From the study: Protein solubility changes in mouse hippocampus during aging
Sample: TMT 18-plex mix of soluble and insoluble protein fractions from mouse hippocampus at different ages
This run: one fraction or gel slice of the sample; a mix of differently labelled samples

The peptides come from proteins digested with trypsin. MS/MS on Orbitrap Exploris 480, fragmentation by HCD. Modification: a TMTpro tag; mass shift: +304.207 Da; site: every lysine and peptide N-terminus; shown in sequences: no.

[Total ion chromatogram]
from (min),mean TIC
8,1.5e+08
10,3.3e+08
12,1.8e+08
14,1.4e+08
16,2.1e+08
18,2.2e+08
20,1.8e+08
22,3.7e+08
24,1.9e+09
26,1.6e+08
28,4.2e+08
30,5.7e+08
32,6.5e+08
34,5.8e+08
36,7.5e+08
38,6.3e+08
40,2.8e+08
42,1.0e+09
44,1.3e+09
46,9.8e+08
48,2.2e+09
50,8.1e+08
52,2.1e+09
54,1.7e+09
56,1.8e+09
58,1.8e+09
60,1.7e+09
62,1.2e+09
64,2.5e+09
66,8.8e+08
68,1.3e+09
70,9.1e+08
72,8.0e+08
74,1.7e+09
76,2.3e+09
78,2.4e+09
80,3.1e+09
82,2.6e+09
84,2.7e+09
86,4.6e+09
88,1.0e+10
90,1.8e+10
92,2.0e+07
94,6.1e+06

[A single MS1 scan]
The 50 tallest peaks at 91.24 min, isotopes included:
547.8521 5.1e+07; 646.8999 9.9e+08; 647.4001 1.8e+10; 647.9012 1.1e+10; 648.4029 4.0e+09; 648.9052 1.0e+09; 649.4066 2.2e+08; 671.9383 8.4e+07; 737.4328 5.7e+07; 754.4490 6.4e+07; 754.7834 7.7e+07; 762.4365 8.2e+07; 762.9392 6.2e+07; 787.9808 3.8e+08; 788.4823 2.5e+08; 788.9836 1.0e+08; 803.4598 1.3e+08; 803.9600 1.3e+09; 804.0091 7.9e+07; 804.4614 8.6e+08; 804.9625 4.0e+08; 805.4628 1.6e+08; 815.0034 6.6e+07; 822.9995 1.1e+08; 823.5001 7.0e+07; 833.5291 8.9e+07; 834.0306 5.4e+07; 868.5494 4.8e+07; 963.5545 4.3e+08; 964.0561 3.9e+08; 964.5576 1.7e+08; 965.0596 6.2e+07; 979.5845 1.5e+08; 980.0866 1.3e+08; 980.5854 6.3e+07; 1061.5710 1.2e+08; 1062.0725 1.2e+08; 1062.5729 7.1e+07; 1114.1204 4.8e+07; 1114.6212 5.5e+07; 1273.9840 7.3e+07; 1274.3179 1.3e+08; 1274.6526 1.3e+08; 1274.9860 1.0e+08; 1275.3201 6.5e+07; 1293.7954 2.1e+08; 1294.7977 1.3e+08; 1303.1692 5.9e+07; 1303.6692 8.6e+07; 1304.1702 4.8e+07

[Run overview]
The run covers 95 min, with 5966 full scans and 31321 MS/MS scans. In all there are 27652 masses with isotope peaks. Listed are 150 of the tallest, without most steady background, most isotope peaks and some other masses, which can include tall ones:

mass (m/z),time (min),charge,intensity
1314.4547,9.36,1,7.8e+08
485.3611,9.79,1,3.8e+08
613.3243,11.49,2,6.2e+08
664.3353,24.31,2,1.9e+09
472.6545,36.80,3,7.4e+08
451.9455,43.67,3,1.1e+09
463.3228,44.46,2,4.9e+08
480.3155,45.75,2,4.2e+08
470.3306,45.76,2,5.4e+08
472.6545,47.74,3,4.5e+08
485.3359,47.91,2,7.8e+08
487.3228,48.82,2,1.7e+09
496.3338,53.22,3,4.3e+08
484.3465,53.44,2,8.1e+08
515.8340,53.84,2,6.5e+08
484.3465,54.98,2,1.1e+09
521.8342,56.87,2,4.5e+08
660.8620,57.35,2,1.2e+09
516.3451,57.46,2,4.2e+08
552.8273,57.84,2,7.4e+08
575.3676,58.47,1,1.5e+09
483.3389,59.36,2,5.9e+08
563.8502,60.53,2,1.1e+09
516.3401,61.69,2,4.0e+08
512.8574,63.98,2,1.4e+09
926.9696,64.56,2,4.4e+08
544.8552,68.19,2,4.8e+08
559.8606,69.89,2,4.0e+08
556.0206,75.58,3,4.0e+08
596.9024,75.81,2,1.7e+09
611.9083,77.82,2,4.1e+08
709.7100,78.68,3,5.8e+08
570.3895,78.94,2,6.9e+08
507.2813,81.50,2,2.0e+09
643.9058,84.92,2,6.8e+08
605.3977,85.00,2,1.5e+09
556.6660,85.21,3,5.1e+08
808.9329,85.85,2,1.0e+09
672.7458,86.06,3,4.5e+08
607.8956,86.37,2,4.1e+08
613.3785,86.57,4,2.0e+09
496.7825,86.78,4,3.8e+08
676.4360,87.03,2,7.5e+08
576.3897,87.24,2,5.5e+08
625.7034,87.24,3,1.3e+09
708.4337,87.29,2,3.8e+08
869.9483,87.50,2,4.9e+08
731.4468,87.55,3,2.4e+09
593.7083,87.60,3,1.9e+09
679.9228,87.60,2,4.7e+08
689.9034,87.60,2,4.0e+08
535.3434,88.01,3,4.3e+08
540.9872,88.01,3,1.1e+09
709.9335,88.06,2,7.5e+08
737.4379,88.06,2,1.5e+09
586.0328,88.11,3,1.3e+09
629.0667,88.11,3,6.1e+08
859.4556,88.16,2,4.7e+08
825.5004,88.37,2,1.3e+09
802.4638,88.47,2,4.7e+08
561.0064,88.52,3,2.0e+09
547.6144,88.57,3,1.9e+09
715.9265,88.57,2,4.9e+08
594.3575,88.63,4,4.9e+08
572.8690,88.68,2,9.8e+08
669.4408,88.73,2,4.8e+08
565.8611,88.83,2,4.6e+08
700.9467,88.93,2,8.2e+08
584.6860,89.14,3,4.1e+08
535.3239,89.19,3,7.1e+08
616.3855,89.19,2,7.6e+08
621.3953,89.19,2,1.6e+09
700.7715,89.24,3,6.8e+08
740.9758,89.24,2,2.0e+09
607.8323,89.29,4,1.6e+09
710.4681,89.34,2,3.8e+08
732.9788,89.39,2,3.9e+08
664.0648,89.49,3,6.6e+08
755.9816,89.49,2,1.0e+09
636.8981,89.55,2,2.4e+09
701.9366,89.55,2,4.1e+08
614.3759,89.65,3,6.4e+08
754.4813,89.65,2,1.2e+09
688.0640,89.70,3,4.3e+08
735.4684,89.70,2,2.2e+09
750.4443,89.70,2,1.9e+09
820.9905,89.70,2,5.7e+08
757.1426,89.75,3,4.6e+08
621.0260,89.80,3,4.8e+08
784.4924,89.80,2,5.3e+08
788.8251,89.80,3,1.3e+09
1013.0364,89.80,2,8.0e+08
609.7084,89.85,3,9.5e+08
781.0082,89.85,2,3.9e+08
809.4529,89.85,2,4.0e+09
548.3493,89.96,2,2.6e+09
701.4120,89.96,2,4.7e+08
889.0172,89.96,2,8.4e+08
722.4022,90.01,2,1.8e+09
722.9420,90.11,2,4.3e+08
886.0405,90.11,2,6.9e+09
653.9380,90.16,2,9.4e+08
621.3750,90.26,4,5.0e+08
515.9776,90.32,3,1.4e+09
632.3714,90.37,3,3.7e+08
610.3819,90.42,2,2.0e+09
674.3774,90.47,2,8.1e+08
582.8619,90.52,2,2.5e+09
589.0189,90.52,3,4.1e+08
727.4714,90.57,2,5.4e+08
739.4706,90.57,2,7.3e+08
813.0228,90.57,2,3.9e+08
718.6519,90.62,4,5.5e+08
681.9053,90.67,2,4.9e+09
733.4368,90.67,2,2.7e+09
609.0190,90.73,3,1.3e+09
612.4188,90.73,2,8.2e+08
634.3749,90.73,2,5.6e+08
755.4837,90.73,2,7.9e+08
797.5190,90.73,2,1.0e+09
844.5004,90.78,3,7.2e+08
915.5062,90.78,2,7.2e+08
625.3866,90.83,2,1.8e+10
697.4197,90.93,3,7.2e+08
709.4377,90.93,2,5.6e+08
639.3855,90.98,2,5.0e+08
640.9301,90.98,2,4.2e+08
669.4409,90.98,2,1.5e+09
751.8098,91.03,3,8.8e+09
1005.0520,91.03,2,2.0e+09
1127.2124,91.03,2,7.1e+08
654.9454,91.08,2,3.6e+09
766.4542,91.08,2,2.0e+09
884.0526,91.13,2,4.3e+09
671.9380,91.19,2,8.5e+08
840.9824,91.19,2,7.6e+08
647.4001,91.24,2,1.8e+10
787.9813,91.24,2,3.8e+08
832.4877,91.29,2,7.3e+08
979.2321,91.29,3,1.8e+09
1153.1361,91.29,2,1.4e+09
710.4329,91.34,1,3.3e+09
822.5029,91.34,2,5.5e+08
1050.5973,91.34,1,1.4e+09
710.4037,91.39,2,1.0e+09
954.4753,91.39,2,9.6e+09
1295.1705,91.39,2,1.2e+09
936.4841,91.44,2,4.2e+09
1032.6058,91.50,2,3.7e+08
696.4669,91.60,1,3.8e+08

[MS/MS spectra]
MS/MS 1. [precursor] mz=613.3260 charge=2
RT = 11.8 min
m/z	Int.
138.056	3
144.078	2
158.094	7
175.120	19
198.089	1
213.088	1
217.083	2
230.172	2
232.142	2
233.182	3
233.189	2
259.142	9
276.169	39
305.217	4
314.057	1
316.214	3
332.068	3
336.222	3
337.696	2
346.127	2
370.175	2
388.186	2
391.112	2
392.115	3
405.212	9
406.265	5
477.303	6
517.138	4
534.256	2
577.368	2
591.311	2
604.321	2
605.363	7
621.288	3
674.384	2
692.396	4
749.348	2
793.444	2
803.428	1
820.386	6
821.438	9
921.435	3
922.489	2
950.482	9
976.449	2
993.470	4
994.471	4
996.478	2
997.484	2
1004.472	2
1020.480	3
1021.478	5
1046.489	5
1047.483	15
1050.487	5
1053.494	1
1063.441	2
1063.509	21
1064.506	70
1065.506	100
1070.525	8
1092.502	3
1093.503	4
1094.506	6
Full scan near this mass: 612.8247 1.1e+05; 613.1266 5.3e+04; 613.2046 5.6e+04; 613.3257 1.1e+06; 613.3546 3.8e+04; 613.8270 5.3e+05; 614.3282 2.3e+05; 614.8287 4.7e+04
Ranking: {"TAQSEETR": "99%"}
Fragment assignments: y1-NH3 158.094 | y1 175.120 | y2-NH3 259.142 | y2 276.169 | whole tag 305.217 | internal SEE 346.127 | y3-NH3 388.186 | y3 405.212 | b1 406.265 | b2 477.303 | y4 534.256 | a3 577.368 | prec-H2O²⁺ 604.321 | b3 605.363 | y5 621.288 | b4-H2O 674.384 | b4 692.396 | y6 749.348 | a5 793.444 | b5-H2O 803.428 | y7 820.386 | b5 821.438 | a6 922.489 | b6 950.482

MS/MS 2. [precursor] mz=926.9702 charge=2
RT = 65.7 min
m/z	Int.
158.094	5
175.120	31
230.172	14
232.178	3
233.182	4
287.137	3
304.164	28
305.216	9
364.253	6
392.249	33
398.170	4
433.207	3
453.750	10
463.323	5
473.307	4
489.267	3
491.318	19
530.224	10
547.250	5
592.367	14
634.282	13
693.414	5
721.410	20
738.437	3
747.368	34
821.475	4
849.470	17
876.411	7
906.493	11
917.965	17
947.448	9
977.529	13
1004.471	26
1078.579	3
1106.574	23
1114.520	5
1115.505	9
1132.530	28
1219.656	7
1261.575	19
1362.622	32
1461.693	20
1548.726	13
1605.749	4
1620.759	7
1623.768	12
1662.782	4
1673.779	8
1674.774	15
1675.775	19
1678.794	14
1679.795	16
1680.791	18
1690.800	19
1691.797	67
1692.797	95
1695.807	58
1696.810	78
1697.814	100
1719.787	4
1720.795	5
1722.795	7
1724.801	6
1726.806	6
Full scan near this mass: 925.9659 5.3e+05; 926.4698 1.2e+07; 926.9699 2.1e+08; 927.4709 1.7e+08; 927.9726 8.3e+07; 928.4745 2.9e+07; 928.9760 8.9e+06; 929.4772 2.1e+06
Ranking: {"SVTEQGAELSNEER": "99%"}
Fragment assignments: y1-NH3 158.094 | y1 175.120 | y2-NH3 287.137 | y2 304.164 | whole tag 305.216 | a1 364.253 | b1 392.249 | y3 433.207 | a2 463.323 | b2-H2O 473.307 | b2 491.318 | y4-NH3 530.224 | y4 547.250 | b3 592.367 | y5 634.282 | a4 693.414 | b4 721.410 | y6 747.368 | a5 821.475 | b5 849.470 | y7 876.411 | b6 906.493 | prec-H2O²⁺ 917.965 | y8 947.448 | b7 977.529 | y9 1004.471 | a8 1078.579 | b8 1106.574 | y10-H2O 1114.520 | y10-NH3 1115.505 | y10 1132.530 | b9 1219.656 | y11 1261.575 | y12 1362.622 | y13 1461.693

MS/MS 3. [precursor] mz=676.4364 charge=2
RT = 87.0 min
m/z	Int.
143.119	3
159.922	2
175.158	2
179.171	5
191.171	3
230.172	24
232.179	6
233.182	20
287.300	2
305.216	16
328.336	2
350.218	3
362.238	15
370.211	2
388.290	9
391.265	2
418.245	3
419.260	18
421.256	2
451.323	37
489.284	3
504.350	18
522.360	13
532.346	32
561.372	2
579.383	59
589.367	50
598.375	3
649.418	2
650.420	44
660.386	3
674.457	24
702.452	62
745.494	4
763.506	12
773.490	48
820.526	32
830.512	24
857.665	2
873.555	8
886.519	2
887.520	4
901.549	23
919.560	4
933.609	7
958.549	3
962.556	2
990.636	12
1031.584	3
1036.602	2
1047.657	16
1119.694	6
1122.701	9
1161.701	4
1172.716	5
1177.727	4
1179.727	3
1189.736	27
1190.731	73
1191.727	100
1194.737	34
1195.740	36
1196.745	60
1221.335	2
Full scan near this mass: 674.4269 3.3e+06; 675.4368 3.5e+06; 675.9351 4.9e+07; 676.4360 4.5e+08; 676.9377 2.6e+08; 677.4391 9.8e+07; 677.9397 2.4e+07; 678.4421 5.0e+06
Ranking: {"GGLGLAGAK": "99%"}
Fragment assignments: whole tag 305.216 | b1 362.238 | a2 391.265 | b2 419.260 | y1 451.323 | a3 504.350 | y2 522.360 | b3 532.346 | y3-H2O 561.372 | y3 579.383 | b4 589.367 | y4 650.420 | a5 674.457 | b5 702.452 | a6 745.494 | y5 763.506 | b6 773.490 | y6 820.526 | b7 830.512 | a8 873.555 | b8 901.549 | y7 933.609 | y8 990.636

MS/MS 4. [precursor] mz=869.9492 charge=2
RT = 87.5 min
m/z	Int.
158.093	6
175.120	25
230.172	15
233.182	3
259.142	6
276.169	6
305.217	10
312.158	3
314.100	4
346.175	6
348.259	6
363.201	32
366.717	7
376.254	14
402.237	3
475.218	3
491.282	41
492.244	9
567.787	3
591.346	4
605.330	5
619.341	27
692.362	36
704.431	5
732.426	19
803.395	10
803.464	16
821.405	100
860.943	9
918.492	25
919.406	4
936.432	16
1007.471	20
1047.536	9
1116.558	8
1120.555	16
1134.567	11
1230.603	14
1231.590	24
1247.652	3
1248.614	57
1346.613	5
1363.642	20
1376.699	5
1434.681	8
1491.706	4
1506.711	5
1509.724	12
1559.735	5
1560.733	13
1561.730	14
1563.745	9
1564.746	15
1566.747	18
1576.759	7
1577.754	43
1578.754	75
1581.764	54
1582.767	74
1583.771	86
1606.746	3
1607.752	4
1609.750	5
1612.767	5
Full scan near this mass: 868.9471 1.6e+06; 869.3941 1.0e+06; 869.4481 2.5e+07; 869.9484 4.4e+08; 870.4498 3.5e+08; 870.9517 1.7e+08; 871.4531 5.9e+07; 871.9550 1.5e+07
Ranking: {"ADQLADESLESTR": "99%"}
Fragment assignments: y1-NH3 158.093 | y1 175.120 | y2-NH3 259.142 | y2 276.169 | whole tag 305.217 | y3-NH3 346.175 | a1 348.259 | y3 363.201 | b1 376.254 | y4-NH3 475.218 | b2 491.282 | y4 492.244 | a3 591.346 | y5 605.330 | b3 619.341 | y6 692.362 | a4 704.431 | b4 732.426 | y7-H2O 803.395 | b5 803.464 | y7 821.405 | prec-H2O²⁺ 860.943 | b6 918.492 | y8-NH3 919.406 | y8 936.432 | y9 1007.471 | b7 1047.536 | b8-H2O 1116.558 | y10 1120.555 | b8 1134.567 | y11-NH3 1231.590 | b9 1247.652 | y11 1248.614 | y12-NH3 1346.613 | y12 1363.642 | b10 1376.699

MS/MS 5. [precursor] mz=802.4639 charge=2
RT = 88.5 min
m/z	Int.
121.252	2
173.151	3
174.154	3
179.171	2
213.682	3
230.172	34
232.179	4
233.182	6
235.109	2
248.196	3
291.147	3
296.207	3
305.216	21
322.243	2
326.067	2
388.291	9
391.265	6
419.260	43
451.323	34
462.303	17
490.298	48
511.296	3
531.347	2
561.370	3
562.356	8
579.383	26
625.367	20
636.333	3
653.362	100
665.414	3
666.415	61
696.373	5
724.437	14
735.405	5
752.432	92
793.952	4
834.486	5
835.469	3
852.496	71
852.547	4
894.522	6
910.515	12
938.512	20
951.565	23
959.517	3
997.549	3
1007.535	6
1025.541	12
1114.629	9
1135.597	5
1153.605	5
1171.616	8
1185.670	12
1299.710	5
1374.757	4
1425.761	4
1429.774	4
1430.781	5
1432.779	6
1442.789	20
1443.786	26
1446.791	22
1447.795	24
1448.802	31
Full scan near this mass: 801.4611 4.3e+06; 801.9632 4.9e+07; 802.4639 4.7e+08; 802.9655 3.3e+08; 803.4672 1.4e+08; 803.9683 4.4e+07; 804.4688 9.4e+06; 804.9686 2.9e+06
Ranking: {"NAYVWSQK": "99%"}
Fragment assignments: internal AY 235.109 | whole tag 305.216 | a1 391.265 | b1 419.260 | y1 451.323 | a2 462.303 | b2 490.298 | y2-H2O 561.370 | y2-NH3 562.356 | y2 579.383 | a3 625.367 | b3-NH3 636.333 | b3 653.362 | y3 666.415 | a4 724.437 | b4-NH3 735.405 | b4 752.432 | prec-NH3²⁺ 793.952 | y4-H2O 834.486 | y4-NH3 835.469 | y4 852.496 | a5 910.515 | b5 938.512 | y5 951.565 | a6 997.549 | b6-H2O 1007.535 | b6 1025.541 | y6 1114.629 | b7-H2O 1135.597 | b7 1153.605 | y7 1185.670

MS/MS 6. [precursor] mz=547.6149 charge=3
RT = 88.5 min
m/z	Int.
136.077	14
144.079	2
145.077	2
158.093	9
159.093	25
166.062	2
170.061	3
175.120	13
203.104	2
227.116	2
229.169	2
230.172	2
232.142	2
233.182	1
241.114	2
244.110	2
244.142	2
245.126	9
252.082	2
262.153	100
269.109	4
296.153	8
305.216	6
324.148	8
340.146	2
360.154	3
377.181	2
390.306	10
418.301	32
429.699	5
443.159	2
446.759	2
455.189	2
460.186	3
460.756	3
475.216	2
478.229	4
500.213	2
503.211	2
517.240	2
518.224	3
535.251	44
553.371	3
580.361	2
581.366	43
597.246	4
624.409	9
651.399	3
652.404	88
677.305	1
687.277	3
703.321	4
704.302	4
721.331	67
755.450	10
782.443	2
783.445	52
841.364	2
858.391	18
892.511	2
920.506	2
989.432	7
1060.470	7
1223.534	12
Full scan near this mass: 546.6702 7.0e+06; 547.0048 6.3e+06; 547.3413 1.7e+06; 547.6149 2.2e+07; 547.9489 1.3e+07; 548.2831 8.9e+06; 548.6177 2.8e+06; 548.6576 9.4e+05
Ranking: {"IYAMHWGTDSR": "99%"}
Fragment assignments: immonium Y 136.077 | y1-NH3 158.093 | immonium W 159.093 | y1 175.120 | internal MH-CO 241.114 | internal WG 244.110 | y2-H2O 244.142 | y2-NH3 245.126 | y2 262.153 | internal MH 269.109 | internal HW-CO 296.153 | whole tag 305.216 | internal HW 324.148 | internal AMH 340.146 | y3-NH3 360.154 | y3 377.181 | a1 390.306 | b1 418.301 | y7²⁺ 429.699 | internal MHW 455.189 | internal WGTD 460.186 | b5²⁺ 460.756 | y4 478.229 | internal YAMH 503.211 | y5-H2O 517.240 | y5-NH3 518.224 | y5 535.251 | a2 553.371 | b2 581.366 | a3 624.409 | b3 652.404 | y6-H2O 703.321 | y6-NH3 704.302 | y6 721.331 | a4 755.450 | b4 783.445 | y7-NH3 841.364 | y7 858.391 | a5 892.511 | b5 920.506 | y8 989.432 | y9 1060.470 | y10 1223.534

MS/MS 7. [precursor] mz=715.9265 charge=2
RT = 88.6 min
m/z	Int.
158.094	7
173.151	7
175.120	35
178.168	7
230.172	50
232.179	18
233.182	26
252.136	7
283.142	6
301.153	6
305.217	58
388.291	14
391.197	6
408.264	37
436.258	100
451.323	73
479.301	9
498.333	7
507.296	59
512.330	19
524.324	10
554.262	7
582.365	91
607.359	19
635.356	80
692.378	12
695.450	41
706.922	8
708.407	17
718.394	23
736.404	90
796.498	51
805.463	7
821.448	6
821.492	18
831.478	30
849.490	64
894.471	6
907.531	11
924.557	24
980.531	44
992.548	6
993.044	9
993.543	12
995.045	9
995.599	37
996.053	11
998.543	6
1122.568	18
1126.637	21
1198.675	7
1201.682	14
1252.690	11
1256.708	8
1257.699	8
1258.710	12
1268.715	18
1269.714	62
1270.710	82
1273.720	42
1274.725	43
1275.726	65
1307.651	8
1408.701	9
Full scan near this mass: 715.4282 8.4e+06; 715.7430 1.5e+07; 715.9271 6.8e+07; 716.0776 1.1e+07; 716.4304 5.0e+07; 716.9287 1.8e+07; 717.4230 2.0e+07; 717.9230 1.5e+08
Ranking: {"MAQTIMK": "99%"}
Fragment assignments: internal AQT-H2O 283.142 | internal AQT 301.153 | whole tag 305.217 | a1 408.264 | b1 436.258 | y1 451.323 | a2 479.301 | b2 507.296 | y2 582.365 | a3 607.359 | b3 635.356 | y3 695.450 | prec-H2O²⁺ 706.922 | a4 708.407 | b4-H2O 718.394 | b4 736.404 | y4 796.498 | a5 821.492 | b5-H2O 831.478 | b5 849.490 | y5-NH3 907.531 | y5 924.557 | b6 980.531 | y6 995.599

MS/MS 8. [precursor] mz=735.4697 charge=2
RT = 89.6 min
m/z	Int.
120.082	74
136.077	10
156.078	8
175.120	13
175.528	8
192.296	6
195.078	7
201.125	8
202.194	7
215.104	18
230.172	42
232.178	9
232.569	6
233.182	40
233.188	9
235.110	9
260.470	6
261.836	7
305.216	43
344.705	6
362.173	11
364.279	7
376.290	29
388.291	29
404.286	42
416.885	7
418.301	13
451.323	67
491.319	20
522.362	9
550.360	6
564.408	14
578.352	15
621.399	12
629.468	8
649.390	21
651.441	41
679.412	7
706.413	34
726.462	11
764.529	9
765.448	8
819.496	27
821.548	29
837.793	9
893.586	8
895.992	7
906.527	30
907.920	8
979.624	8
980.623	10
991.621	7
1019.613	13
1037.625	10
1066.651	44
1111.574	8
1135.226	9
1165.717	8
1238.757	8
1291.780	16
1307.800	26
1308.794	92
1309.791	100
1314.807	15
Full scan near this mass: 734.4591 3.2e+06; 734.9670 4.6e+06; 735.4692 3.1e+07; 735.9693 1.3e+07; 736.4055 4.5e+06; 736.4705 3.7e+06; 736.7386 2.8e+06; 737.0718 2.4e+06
Ranking: {"VSSAGLSLK": "99%"}
Fragment assignments: whole tag 305.216 | a1 376.290 | b1 404.286 | y1 451.323 | b2 491.319 | a3 550.360 | y2 564.408 | b3 578.352 | b4 649.390 | y3 651.441 | b5 706.413 | prec-H2O²⁺ 726.462 | y4 764.529 | b6 819.496 | y5 821.548 | b7 906.527 | y7 979.624 | y7 iso1 980.623 | a8 991.621 | b8 1019.613 | y8 1066.651

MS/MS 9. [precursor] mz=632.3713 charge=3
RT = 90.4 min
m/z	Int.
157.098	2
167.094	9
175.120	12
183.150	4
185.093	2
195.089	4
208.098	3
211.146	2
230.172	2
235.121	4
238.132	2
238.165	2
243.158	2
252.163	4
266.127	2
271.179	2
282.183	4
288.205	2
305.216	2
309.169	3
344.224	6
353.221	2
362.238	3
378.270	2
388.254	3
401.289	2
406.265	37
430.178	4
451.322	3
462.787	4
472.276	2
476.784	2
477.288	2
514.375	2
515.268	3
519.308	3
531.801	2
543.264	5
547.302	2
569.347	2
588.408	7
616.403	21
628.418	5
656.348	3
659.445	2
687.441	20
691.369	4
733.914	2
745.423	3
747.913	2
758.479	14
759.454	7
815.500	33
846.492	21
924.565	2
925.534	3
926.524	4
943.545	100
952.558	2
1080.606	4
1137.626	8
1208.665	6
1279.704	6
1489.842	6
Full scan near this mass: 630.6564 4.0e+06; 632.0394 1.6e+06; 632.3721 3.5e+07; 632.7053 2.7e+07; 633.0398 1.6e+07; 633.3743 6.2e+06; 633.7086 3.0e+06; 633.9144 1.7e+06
Ranking: {"TPIAAGHPSMNLLLR": "99%"}
Fragment assignments: internal PS-CO 157.098 | internal GH-CO 167.094 | y1 175.120 | internal PI-CO 183.150 | internal PS 185.093 | internal GH 195.089 | internal PI 211.146 | internal HP 235.121 | internal AGH 266.127 | y2-NH3 271.179 | internal PIA 282.183 | y2 288.205 | whole tag 305.216 | internal PIAA 353.221 | a1 378.270 | y3 401.289 | b1 406.265 | internal PSMN 430.178 | y8²⁺ 472.276 | b7²⁺ 476.784 | b7²⁺ iso1 477.288 | y4 514.375 | y9-H2O²⁺ 531.801 | internal PSMNL 543.264 | internal PIAAGH 547.302 | a3 588.408 | b3 616.403 | y5 628.418 | internal PSMNLL 656.348 | a4 659.445 | b4 687.441 | b11²⁺ 691.369 | y14²⁺ 745.423 | b12²⁺ 747.913 | b5 758.479 | y6 759.454 | b6 815.500 | y7 846.492 | a7 924.565 | y8-H2O 925.534 | y8-NH3 926.524 | y8 943.545 | b7 952.558 | y9 1080.606 | y10 1137.626 | y11 1208.665 | y12 1279.704 | y14 1489.842

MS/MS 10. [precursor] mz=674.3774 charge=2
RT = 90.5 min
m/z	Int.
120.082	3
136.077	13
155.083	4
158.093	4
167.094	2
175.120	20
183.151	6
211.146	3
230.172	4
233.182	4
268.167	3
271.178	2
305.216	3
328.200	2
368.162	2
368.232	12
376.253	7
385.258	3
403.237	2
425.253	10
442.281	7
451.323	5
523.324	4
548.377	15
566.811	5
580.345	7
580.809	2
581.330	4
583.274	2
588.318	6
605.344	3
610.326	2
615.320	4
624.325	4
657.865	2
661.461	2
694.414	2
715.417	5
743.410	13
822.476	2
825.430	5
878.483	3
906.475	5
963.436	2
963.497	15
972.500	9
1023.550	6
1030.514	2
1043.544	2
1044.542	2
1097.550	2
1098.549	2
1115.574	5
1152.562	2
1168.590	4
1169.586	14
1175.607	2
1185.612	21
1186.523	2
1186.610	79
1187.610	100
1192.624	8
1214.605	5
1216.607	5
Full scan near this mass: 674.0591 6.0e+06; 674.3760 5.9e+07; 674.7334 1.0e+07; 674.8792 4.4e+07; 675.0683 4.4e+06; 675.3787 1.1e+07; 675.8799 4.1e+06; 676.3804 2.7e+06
Ranking: {"AFGYYGPLR": "99%"}
Fragment assignments: immonium F 120.082 | immonium Y 136.077 | y1-NH3 158.093 | y1 175.120 | internal GPL 268.167 | y2-NH3 271.178 | whole tag 305.216 | internal FGY 368.162 | y3-NH3 368.232 | b1 376.253 | y3 385.258 | y4-NH3 425.253 | y4 442.281 | b2 523.324 | b3 580.345 | y5-NH3 588.318 | y5 605.344 | a4 715.417 | b4 743.410 | y7 825.430 | a5 878.483 | b5 906.475 | b6 963.497 | y8 972.500

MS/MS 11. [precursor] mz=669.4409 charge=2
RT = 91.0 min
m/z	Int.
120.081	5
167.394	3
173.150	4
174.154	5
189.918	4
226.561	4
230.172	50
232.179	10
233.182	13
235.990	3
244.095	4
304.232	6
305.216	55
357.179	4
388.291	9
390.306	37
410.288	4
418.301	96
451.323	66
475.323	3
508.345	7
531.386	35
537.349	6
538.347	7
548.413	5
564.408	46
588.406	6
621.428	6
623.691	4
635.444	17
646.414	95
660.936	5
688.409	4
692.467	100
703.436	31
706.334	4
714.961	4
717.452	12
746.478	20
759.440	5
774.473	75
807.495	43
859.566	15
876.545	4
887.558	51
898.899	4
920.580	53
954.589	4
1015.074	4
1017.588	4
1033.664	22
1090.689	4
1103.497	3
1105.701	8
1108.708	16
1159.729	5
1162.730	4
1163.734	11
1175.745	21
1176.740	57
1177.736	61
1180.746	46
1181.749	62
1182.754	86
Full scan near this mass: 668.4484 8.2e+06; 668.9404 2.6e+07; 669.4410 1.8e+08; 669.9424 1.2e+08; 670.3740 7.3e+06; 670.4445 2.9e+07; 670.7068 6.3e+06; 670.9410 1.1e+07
Ranking: {"LLDGALK": "99%"}
Fragment assignments: internal DGA 244.095 | whole tag 305.216 | internal LDGA 357.179 | a1 390.306 | b1 418.301 | y1 451.323 | b2 531.386 | y2 564.408 | y3 635.444 | b3 646.414 | y4 692.467 | b4 703.436 | a5 746.478 | b5 774.473 | y5 807.495 | a6 859.566 | b6 887.558 | y6 920.580

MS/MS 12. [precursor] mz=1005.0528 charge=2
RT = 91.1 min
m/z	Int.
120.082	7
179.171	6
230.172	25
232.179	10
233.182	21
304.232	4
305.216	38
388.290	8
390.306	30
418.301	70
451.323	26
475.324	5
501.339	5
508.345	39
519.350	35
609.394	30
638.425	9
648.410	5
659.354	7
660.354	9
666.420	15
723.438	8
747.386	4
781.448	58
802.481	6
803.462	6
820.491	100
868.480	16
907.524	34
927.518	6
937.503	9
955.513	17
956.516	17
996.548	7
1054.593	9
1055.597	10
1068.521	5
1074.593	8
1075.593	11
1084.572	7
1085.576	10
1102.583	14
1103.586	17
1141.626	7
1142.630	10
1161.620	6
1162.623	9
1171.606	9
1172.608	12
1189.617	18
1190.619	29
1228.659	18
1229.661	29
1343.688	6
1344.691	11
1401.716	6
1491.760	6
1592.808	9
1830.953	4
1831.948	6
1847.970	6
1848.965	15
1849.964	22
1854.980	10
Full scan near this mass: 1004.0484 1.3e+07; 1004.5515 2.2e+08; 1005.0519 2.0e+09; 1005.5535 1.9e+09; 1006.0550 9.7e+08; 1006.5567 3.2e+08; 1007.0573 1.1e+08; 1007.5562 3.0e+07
Ranking: {"LTFDSSFSPNTGK": "99%"}
Fragment assignments: immonium F 120.082 | whole tag 305.216 | a1 390.306 | b1 418.301 | y1 451.323 | b2-H2O 501.339 | y2 508.345 | b2 519.350 | y3 609.394 | a3 638.425 | b3-H2O 648.410 | b3 666.420 | y4 723.438 | b4 781.448 | y5-H2O 802.481 | y5-NH3 803.462 | y5 820.491 | b5 868.480 | y6 907.524 | a6 927.518 | b6-H2O 937.503 | b6 955.513 | b6 iso1 956.516 | prec-NH3²⁺ 996.548 | y7 1054.593 | y7 iso1 1055.597 | a7 1074.593 | b7-H2O 1084.572 | b7 1102.583 | b7 iso1 1103.586 | y8 1141.626 | a8 1161.620 | a8 iso1 1162.623 | b8-H2O 1171.606 | b8-H2O iso1 1172.608 | b8 1189.617 | y9 1228.659 | y10 1343.688

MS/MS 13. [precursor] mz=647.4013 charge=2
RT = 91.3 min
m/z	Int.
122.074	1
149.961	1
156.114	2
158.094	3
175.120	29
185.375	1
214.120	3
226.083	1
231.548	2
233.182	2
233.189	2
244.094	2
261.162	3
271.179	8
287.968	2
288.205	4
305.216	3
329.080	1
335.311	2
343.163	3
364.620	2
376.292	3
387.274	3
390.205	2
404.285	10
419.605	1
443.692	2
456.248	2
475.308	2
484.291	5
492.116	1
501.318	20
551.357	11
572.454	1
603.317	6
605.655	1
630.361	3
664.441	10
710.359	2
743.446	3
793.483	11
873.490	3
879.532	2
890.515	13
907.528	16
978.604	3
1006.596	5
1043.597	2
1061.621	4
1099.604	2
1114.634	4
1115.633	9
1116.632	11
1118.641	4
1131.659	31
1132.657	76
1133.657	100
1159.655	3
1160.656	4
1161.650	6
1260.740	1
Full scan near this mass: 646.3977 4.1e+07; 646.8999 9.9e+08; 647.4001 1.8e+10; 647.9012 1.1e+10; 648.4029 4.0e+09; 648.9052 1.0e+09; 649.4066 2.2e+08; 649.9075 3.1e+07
Ranking: {"VFLENVIR": "99%"}
Fragment assignments: y1-NH3 158.094 | y1 175.120 | y2-NH3 271.179 | y2 288.205 | whole tag 305.216 | internal ENV 343.163 | a1 376.292 | y3 387.274 | internal FLE 390.205 | b1 404.285 | internal LENV 456.248 | y4-NH3 484.291 | y4 501.318 | b2 551.357 | y5 630.361 | b3 664.441 | y6 743.446 | b4 793.483 | y7-NH3 873.490 | a5 879.532 | y7 890.515 | b5 907.528 | a6 978.604 | b6 1006.596

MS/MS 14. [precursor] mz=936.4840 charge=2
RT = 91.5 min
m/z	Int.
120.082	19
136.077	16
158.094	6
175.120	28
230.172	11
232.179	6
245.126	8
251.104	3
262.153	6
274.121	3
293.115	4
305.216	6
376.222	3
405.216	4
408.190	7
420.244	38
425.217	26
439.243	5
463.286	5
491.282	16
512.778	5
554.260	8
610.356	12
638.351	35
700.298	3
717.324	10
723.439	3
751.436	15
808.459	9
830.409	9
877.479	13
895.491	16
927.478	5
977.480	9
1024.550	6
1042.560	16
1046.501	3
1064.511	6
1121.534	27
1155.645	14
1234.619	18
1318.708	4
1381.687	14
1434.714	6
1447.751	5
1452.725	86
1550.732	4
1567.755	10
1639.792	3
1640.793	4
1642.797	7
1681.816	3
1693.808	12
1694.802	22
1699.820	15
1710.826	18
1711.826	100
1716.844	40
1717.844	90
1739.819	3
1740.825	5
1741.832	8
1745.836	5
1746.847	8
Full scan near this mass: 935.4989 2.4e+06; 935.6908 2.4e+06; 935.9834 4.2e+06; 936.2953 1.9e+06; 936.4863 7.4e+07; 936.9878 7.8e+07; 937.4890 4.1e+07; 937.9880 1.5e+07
Ranking: {"DAFLGSFLYEYSR": "99%"}
Fragment assignments: immonium F 120.082 | immonium Y 136.077 | y1-NH3 158.094 | y1 175.120 | y2-NH3 245.126 | internal YS 251.104 | y2 262.153 | internal YE 293.115 | whole tag 305.216 | internal FLGS 405.216 | y3-NH3 408.190 | b1 420.244 | y3 425.217 | a2 463.286 | b2 491.282 | y4 554.260 | a3 610.356 | b3 638.351 | y5-NH3 700.298 | y5 717.324 | a4 723.439 | b4 751.436 | b5 808.459 | y6 830.409 | b6-H2O 877.479 | b6 895.491 | prec-H2O²⁺ 927.478 | y7 977.480 | b7-H2O 1024.550 | b7 1042.560 | y8-H2O 1046.501 | y8 1064.511 | y9 1121.534 | b8 1155.645 | y10 1234.619 | b9 1318.708 | y11 1381.687 | y12-H2O 1434.714 | b10 1447.751 | y12 1452.725

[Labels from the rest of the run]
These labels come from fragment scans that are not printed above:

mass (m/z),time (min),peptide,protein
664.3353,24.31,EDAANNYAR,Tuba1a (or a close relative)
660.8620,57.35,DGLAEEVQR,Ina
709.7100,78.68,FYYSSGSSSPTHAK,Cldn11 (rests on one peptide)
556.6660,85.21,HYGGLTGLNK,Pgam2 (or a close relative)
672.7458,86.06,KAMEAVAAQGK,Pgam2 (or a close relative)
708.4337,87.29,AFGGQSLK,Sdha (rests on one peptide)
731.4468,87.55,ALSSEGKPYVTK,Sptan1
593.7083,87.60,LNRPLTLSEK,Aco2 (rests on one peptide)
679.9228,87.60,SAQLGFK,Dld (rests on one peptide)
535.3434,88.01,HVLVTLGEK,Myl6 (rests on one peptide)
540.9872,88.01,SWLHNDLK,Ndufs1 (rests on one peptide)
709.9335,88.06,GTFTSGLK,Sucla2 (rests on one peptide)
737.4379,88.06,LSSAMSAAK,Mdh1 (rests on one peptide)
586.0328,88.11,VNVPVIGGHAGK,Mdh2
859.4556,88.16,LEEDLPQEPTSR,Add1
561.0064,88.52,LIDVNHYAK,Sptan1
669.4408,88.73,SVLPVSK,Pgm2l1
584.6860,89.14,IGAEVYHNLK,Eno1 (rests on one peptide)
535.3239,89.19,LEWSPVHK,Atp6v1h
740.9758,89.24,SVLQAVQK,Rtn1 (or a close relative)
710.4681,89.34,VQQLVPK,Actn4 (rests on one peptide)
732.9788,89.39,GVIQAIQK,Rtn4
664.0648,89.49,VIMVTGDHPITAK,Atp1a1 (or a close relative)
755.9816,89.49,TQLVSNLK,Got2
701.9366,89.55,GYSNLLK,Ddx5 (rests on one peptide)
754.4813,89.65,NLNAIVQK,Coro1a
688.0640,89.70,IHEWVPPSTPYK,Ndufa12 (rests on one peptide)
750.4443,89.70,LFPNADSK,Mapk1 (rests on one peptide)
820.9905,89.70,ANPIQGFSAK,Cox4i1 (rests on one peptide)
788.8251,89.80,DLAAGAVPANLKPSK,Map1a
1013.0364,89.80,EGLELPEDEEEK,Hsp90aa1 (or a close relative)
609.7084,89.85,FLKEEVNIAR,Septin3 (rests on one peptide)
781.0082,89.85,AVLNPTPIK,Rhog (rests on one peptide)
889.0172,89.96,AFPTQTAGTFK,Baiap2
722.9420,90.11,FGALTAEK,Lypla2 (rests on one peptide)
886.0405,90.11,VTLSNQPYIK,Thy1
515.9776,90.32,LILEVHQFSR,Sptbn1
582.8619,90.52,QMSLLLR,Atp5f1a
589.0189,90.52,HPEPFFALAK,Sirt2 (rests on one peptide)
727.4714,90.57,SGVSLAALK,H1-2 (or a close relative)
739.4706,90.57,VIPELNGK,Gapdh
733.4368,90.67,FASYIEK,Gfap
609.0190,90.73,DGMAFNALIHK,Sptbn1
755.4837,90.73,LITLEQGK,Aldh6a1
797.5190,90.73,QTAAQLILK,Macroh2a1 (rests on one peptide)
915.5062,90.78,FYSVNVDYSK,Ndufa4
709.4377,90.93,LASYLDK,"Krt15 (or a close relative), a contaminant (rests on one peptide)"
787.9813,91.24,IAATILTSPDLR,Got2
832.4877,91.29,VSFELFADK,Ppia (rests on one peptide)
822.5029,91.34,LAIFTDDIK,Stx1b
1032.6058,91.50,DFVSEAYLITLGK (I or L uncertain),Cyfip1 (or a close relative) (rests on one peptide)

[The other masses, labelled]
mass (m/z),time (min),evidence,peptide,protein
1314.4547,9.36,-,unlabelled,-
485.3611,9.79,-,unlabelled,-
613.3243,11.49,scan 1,TAQSEETR,Camk2a
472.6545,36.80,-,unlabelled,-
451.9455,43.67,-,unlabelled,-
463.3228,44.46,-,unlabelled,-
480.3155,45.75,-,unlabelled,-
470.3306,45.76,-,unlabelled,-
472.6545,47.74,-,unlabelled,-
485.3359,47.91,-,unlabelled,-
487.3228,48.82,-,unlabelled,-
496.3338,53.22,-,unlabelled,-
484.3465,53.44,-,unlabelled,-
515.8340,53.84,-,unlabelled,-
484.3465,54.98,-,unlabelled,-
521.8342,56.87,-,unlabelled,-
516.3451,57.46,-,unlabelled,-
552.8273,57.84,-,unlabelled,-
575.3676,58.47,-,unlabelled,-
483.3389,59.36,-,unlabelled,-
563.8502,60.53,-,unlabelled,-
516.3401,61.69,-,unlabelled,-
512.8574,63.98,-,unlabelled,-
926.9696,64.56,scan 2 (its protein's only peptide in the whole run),SVTEQGAELSNEER,Ywhaz (rests on one peptide)
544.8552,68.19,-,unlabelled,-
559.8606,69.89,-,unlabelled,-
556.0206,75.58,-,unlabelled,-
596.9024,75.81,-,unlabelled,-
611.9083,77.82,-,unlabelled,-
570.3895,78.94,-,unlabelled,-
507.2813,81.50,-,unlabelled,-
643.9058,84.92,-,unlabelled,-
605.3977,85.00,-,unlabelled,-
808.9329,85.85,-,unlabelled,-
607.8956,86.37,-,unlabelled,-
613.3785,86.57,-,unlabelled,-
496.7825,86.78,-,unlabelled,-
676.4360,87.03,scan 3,GGLGLAGAK,Uqcrc2
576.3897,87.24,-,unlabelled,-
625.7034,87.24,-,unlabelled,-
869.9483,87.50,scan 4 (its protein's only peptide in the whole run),ADQLADESLESTR,Snap25 (rests on one peptide)
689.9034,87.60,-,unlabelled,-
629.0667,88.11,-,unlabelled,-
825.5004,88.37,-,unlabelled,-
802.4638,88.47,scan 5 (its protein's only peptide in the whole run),NAYVWSQK,Arpc1a (rests on one peptide)
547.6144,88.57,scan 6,IYAMHWGTDSR,Gnb2 (or a close relative)
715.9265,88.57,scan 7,MAQTIMK,Atp6v1d
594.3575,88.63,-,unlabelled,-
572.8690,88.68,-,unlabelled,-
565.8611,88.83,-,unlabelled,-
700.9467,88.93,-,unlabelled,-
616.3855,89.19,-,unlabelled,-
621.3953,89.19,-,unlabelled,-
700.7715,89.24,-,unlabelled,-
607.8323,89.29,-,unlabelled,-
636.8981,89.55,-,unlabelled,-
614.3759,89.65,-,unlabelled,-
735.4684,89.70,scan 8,VSSAGLSLK,Ina
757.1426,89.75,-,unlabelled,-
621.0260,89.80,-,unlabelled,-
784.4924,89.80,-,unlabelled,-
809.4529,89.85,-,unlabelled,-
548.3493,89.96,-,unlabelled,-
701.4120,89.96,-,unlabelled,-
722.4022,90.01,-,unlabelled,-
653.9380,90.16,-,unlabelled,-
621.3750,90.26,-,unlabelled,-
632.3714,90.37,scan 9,TPIAAGHPSMNLLLR,Idh3a
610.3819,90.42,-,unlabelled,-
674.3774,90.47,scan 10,AFGYYGPLR,Srsf3
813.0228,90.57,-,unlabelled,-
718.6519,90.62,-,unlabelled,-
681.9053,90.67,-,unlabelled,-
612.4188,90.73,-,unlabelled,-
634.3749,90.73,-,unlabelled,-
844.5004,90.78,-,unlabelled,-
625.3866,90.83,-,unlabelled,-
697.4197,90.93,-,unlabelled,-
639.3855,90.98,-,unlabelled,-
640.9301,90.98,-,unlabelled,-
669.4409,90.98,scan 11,LLDGALK,Clasp2
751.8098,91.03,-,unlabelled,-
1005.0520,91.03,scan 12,LTFDSSFSPNTGK,Vdac1
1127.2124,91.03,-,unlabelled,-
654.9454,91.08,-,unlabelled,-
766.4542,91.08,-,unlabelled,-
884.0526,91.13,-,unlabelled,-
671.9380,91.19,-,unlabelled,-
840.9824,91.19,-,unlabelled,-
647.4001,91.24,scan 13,VFLENVIR,H4c1
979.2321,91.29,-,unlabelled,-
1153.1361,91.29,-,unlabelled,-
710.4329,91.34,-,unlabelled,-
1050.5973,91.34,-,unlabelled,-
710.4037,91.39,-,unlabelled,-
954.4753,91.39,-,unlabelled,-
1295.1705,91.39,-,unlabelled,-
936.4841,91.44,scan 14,DAFLGSFLYEYSR,"ALB of Bos taurus, a contaminant"
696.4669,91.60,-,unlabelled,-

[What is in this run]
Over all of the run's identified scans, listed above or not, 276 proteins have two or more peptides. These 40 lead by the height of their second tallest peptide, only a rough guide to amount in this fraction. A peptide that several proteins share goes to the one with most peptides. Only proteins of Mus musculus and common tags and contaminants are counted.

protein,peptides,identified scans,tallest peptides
"Spectrin alpha chain, non-erythrocytic 1 (Sptan1, P16546)",4,6,2.4e+09 2.0e+09 4.6e+07
"Spectrin beta chain, non-erythrocytic 1 (Sptbn1, Q62261)",8,24,1.4e+09 1.3e+09 1.7e+08
"Alpha-internexin (Ina, P46660)",4,17,2.2e+09 1.2e+09 1.2e+07
"Glyceraldehyde-3-phosphate dehydrogenase (Gapdh, P16858)",3,14,5.1e+09 7.3e+08 0
"Phosphoglycerate mutase 2 (Pgam2, O70250) (or a close relative)",3,28,5.1e+08 4.5e+08 2.1e+08
"Aspartate aminotransferase, mitochondrial (Got2, P05202)",4,9,1.0e+09 3.8e+08 4.4e+07
"Heat shock protein HSP 90-alpha (Hsp90aa1, P07901)",5,8,8.0e+08 2.8e+08 4.6e+07
"Cytochrome c oxidase subunit NDUFA4 (Ndufa4, Q62425)",2,9,7.2e+08 2.5e+08
"Tubulin alpha-1A chain (Tuba1a, P68369) (or a close relative)",3,31,1.9e+09 2.3e+08 7.5e+06
"T-complex protein 1 subunit theta (Cct8, P42932)",2,3,3.0e+08 1.7e+08
"Guanine nucleotide-binding protein G(I)/G(S)/G(T) subunit beta-2 (Gnb2, P62880) (or a close relative)",2,20,1.9e+09 1.6e+08
"Protein disulfide-isomerase A3 (Pdia3, P27773)",3,4,2.8e+08 1.6e+08 5.9e+06
"Methylmalonate-semialdehyde/malonate-semialdehyde dehydrogenase [acylating], mitochondrial (Aldh6a1, Q9EQ20)",2,2,7.9e+08 1.6e+08
"Plectin (Plec, Q9QXS1)",4,7,1.6e+08 1.5e+08 3.7e+06
"Histone H1.2 (H1-2, P15864)",4,4,5.4e+08 1.5e+08 2.1e+07
"Isocitrate dehydrogenase [NAD] subunit alpha, mitochondrial (Idh3a, Q9D6R2)",2,3,3.7e+08 1.5e+08
"Cytoplasmic dynein 1 heavy chain 1 (Dync1h1, Q9JHU4)",4,5,1.8e+08 1.4e+08 1.8e+07
"Glucose 1,6-bisphosphate synthase (Pgm2l1, Q8CAA7)",2,2,4.8e+08 1.3e+08
"Microtubule-associated protein 1A (Map1a, Q9QYR6)",9,18,1.3e+09 1.2e+08 4.8e+07
"Non-selective voltage-gated ion channel VDAC1 (Vdac1, Q60932)",3,3,2.0e+09 1.2e+08 0
"Leucine-rich glioma-inactivated protein 1 (Lgi1, Q9JIA1)",2,3,1.6e+08 1.1e+08
"L-lactate dehydrogenase B chain (Ldhb, P16125)",2,2,5.5e+08 1.1e+08
"Endophilin-A1 (Sh3gl2, Q62420)",3,16,2.3e+08 1.0e+08 5.9e+06
"V-type proton ATPase catalytic subunit A (Atp6v1a, P50516)",5,8,1.6e+09 8.7e+07 4.8e+06
"V-type proton ATPase 116 kDa subunit a 1 (Atp6v0a1, Q9Z1G4)",2,7,3.3e+08 8.0e+07
"Protein disulfide-isomerase A4 (Pdia4, P08003)",3,6,9.9e+07 7.5e+07 2.3e+06
"NADH dehydrogenase [ubiquinone] iron-sulfur protein 2, mitochondrial (Ndufs2, Q91WD5)",3,3,3.9e+08 6.8e+07 1.9e+07
"Methylglutaconyl-CoA hydratase, mitochondrial (Auh, Q9JLZ3)",3,3,1.5e+08 6.4e+07 2.8e+06
"Synaptojanin-1 (Synj1, Q8CHC4)",2,12,8.4e+07 6.3e+07
"Guanine deaminase (Gda, Q9R111)",2,8,1.4e+08 5.9e+07
"Calcium/calmodulin-dependent protein kinase type II subunit alpha (Camk2a, P11798)",4,12,6.2e+08 5.7e+07 2.3e+07
"ADP/ATP translocase 1 (Slc25a4, P48962)",2,2,1.5e+08 5.3e+07
"Cytochrome b-c1 complex subunit 2, mitochondrial (Uqcrc2, Q9DB77)",3,7,7.5e+08 5.1e+07 3.6e+06
"Serine/threonine-protein phosphatase 2A catalytic subunit alpha isoform (Ppp2ca, P63330) (or a close relative)",2,5,6.0e+07 4.1e+07
"AP-2 complex subunit beta (Ap2b1, Q9DBG3)",3,3,4.1e+07 4.0e+07 0
"Thy-1 membrane glycoprotein (Thy1, P01831)",2,2,6.9e+09 3.9e+07
"Transaldolase (Taldo1, Q93092)",2,3,5.2e+07 3.8e+07
"Actin, cytoplasmic 2 (Actg1, P63260) (or a close relative)",6,31,1.3e+09 3.6e+07 1.3e+07
"Misshapen-like kinase 1 (Mink1, Q9JM52)",2,2,6.7e+07 3.6e+07
"Cullin-4A (Cul4a, Q3TCH7)",3,6,5.6e+07 3.5e+07 6.3e+05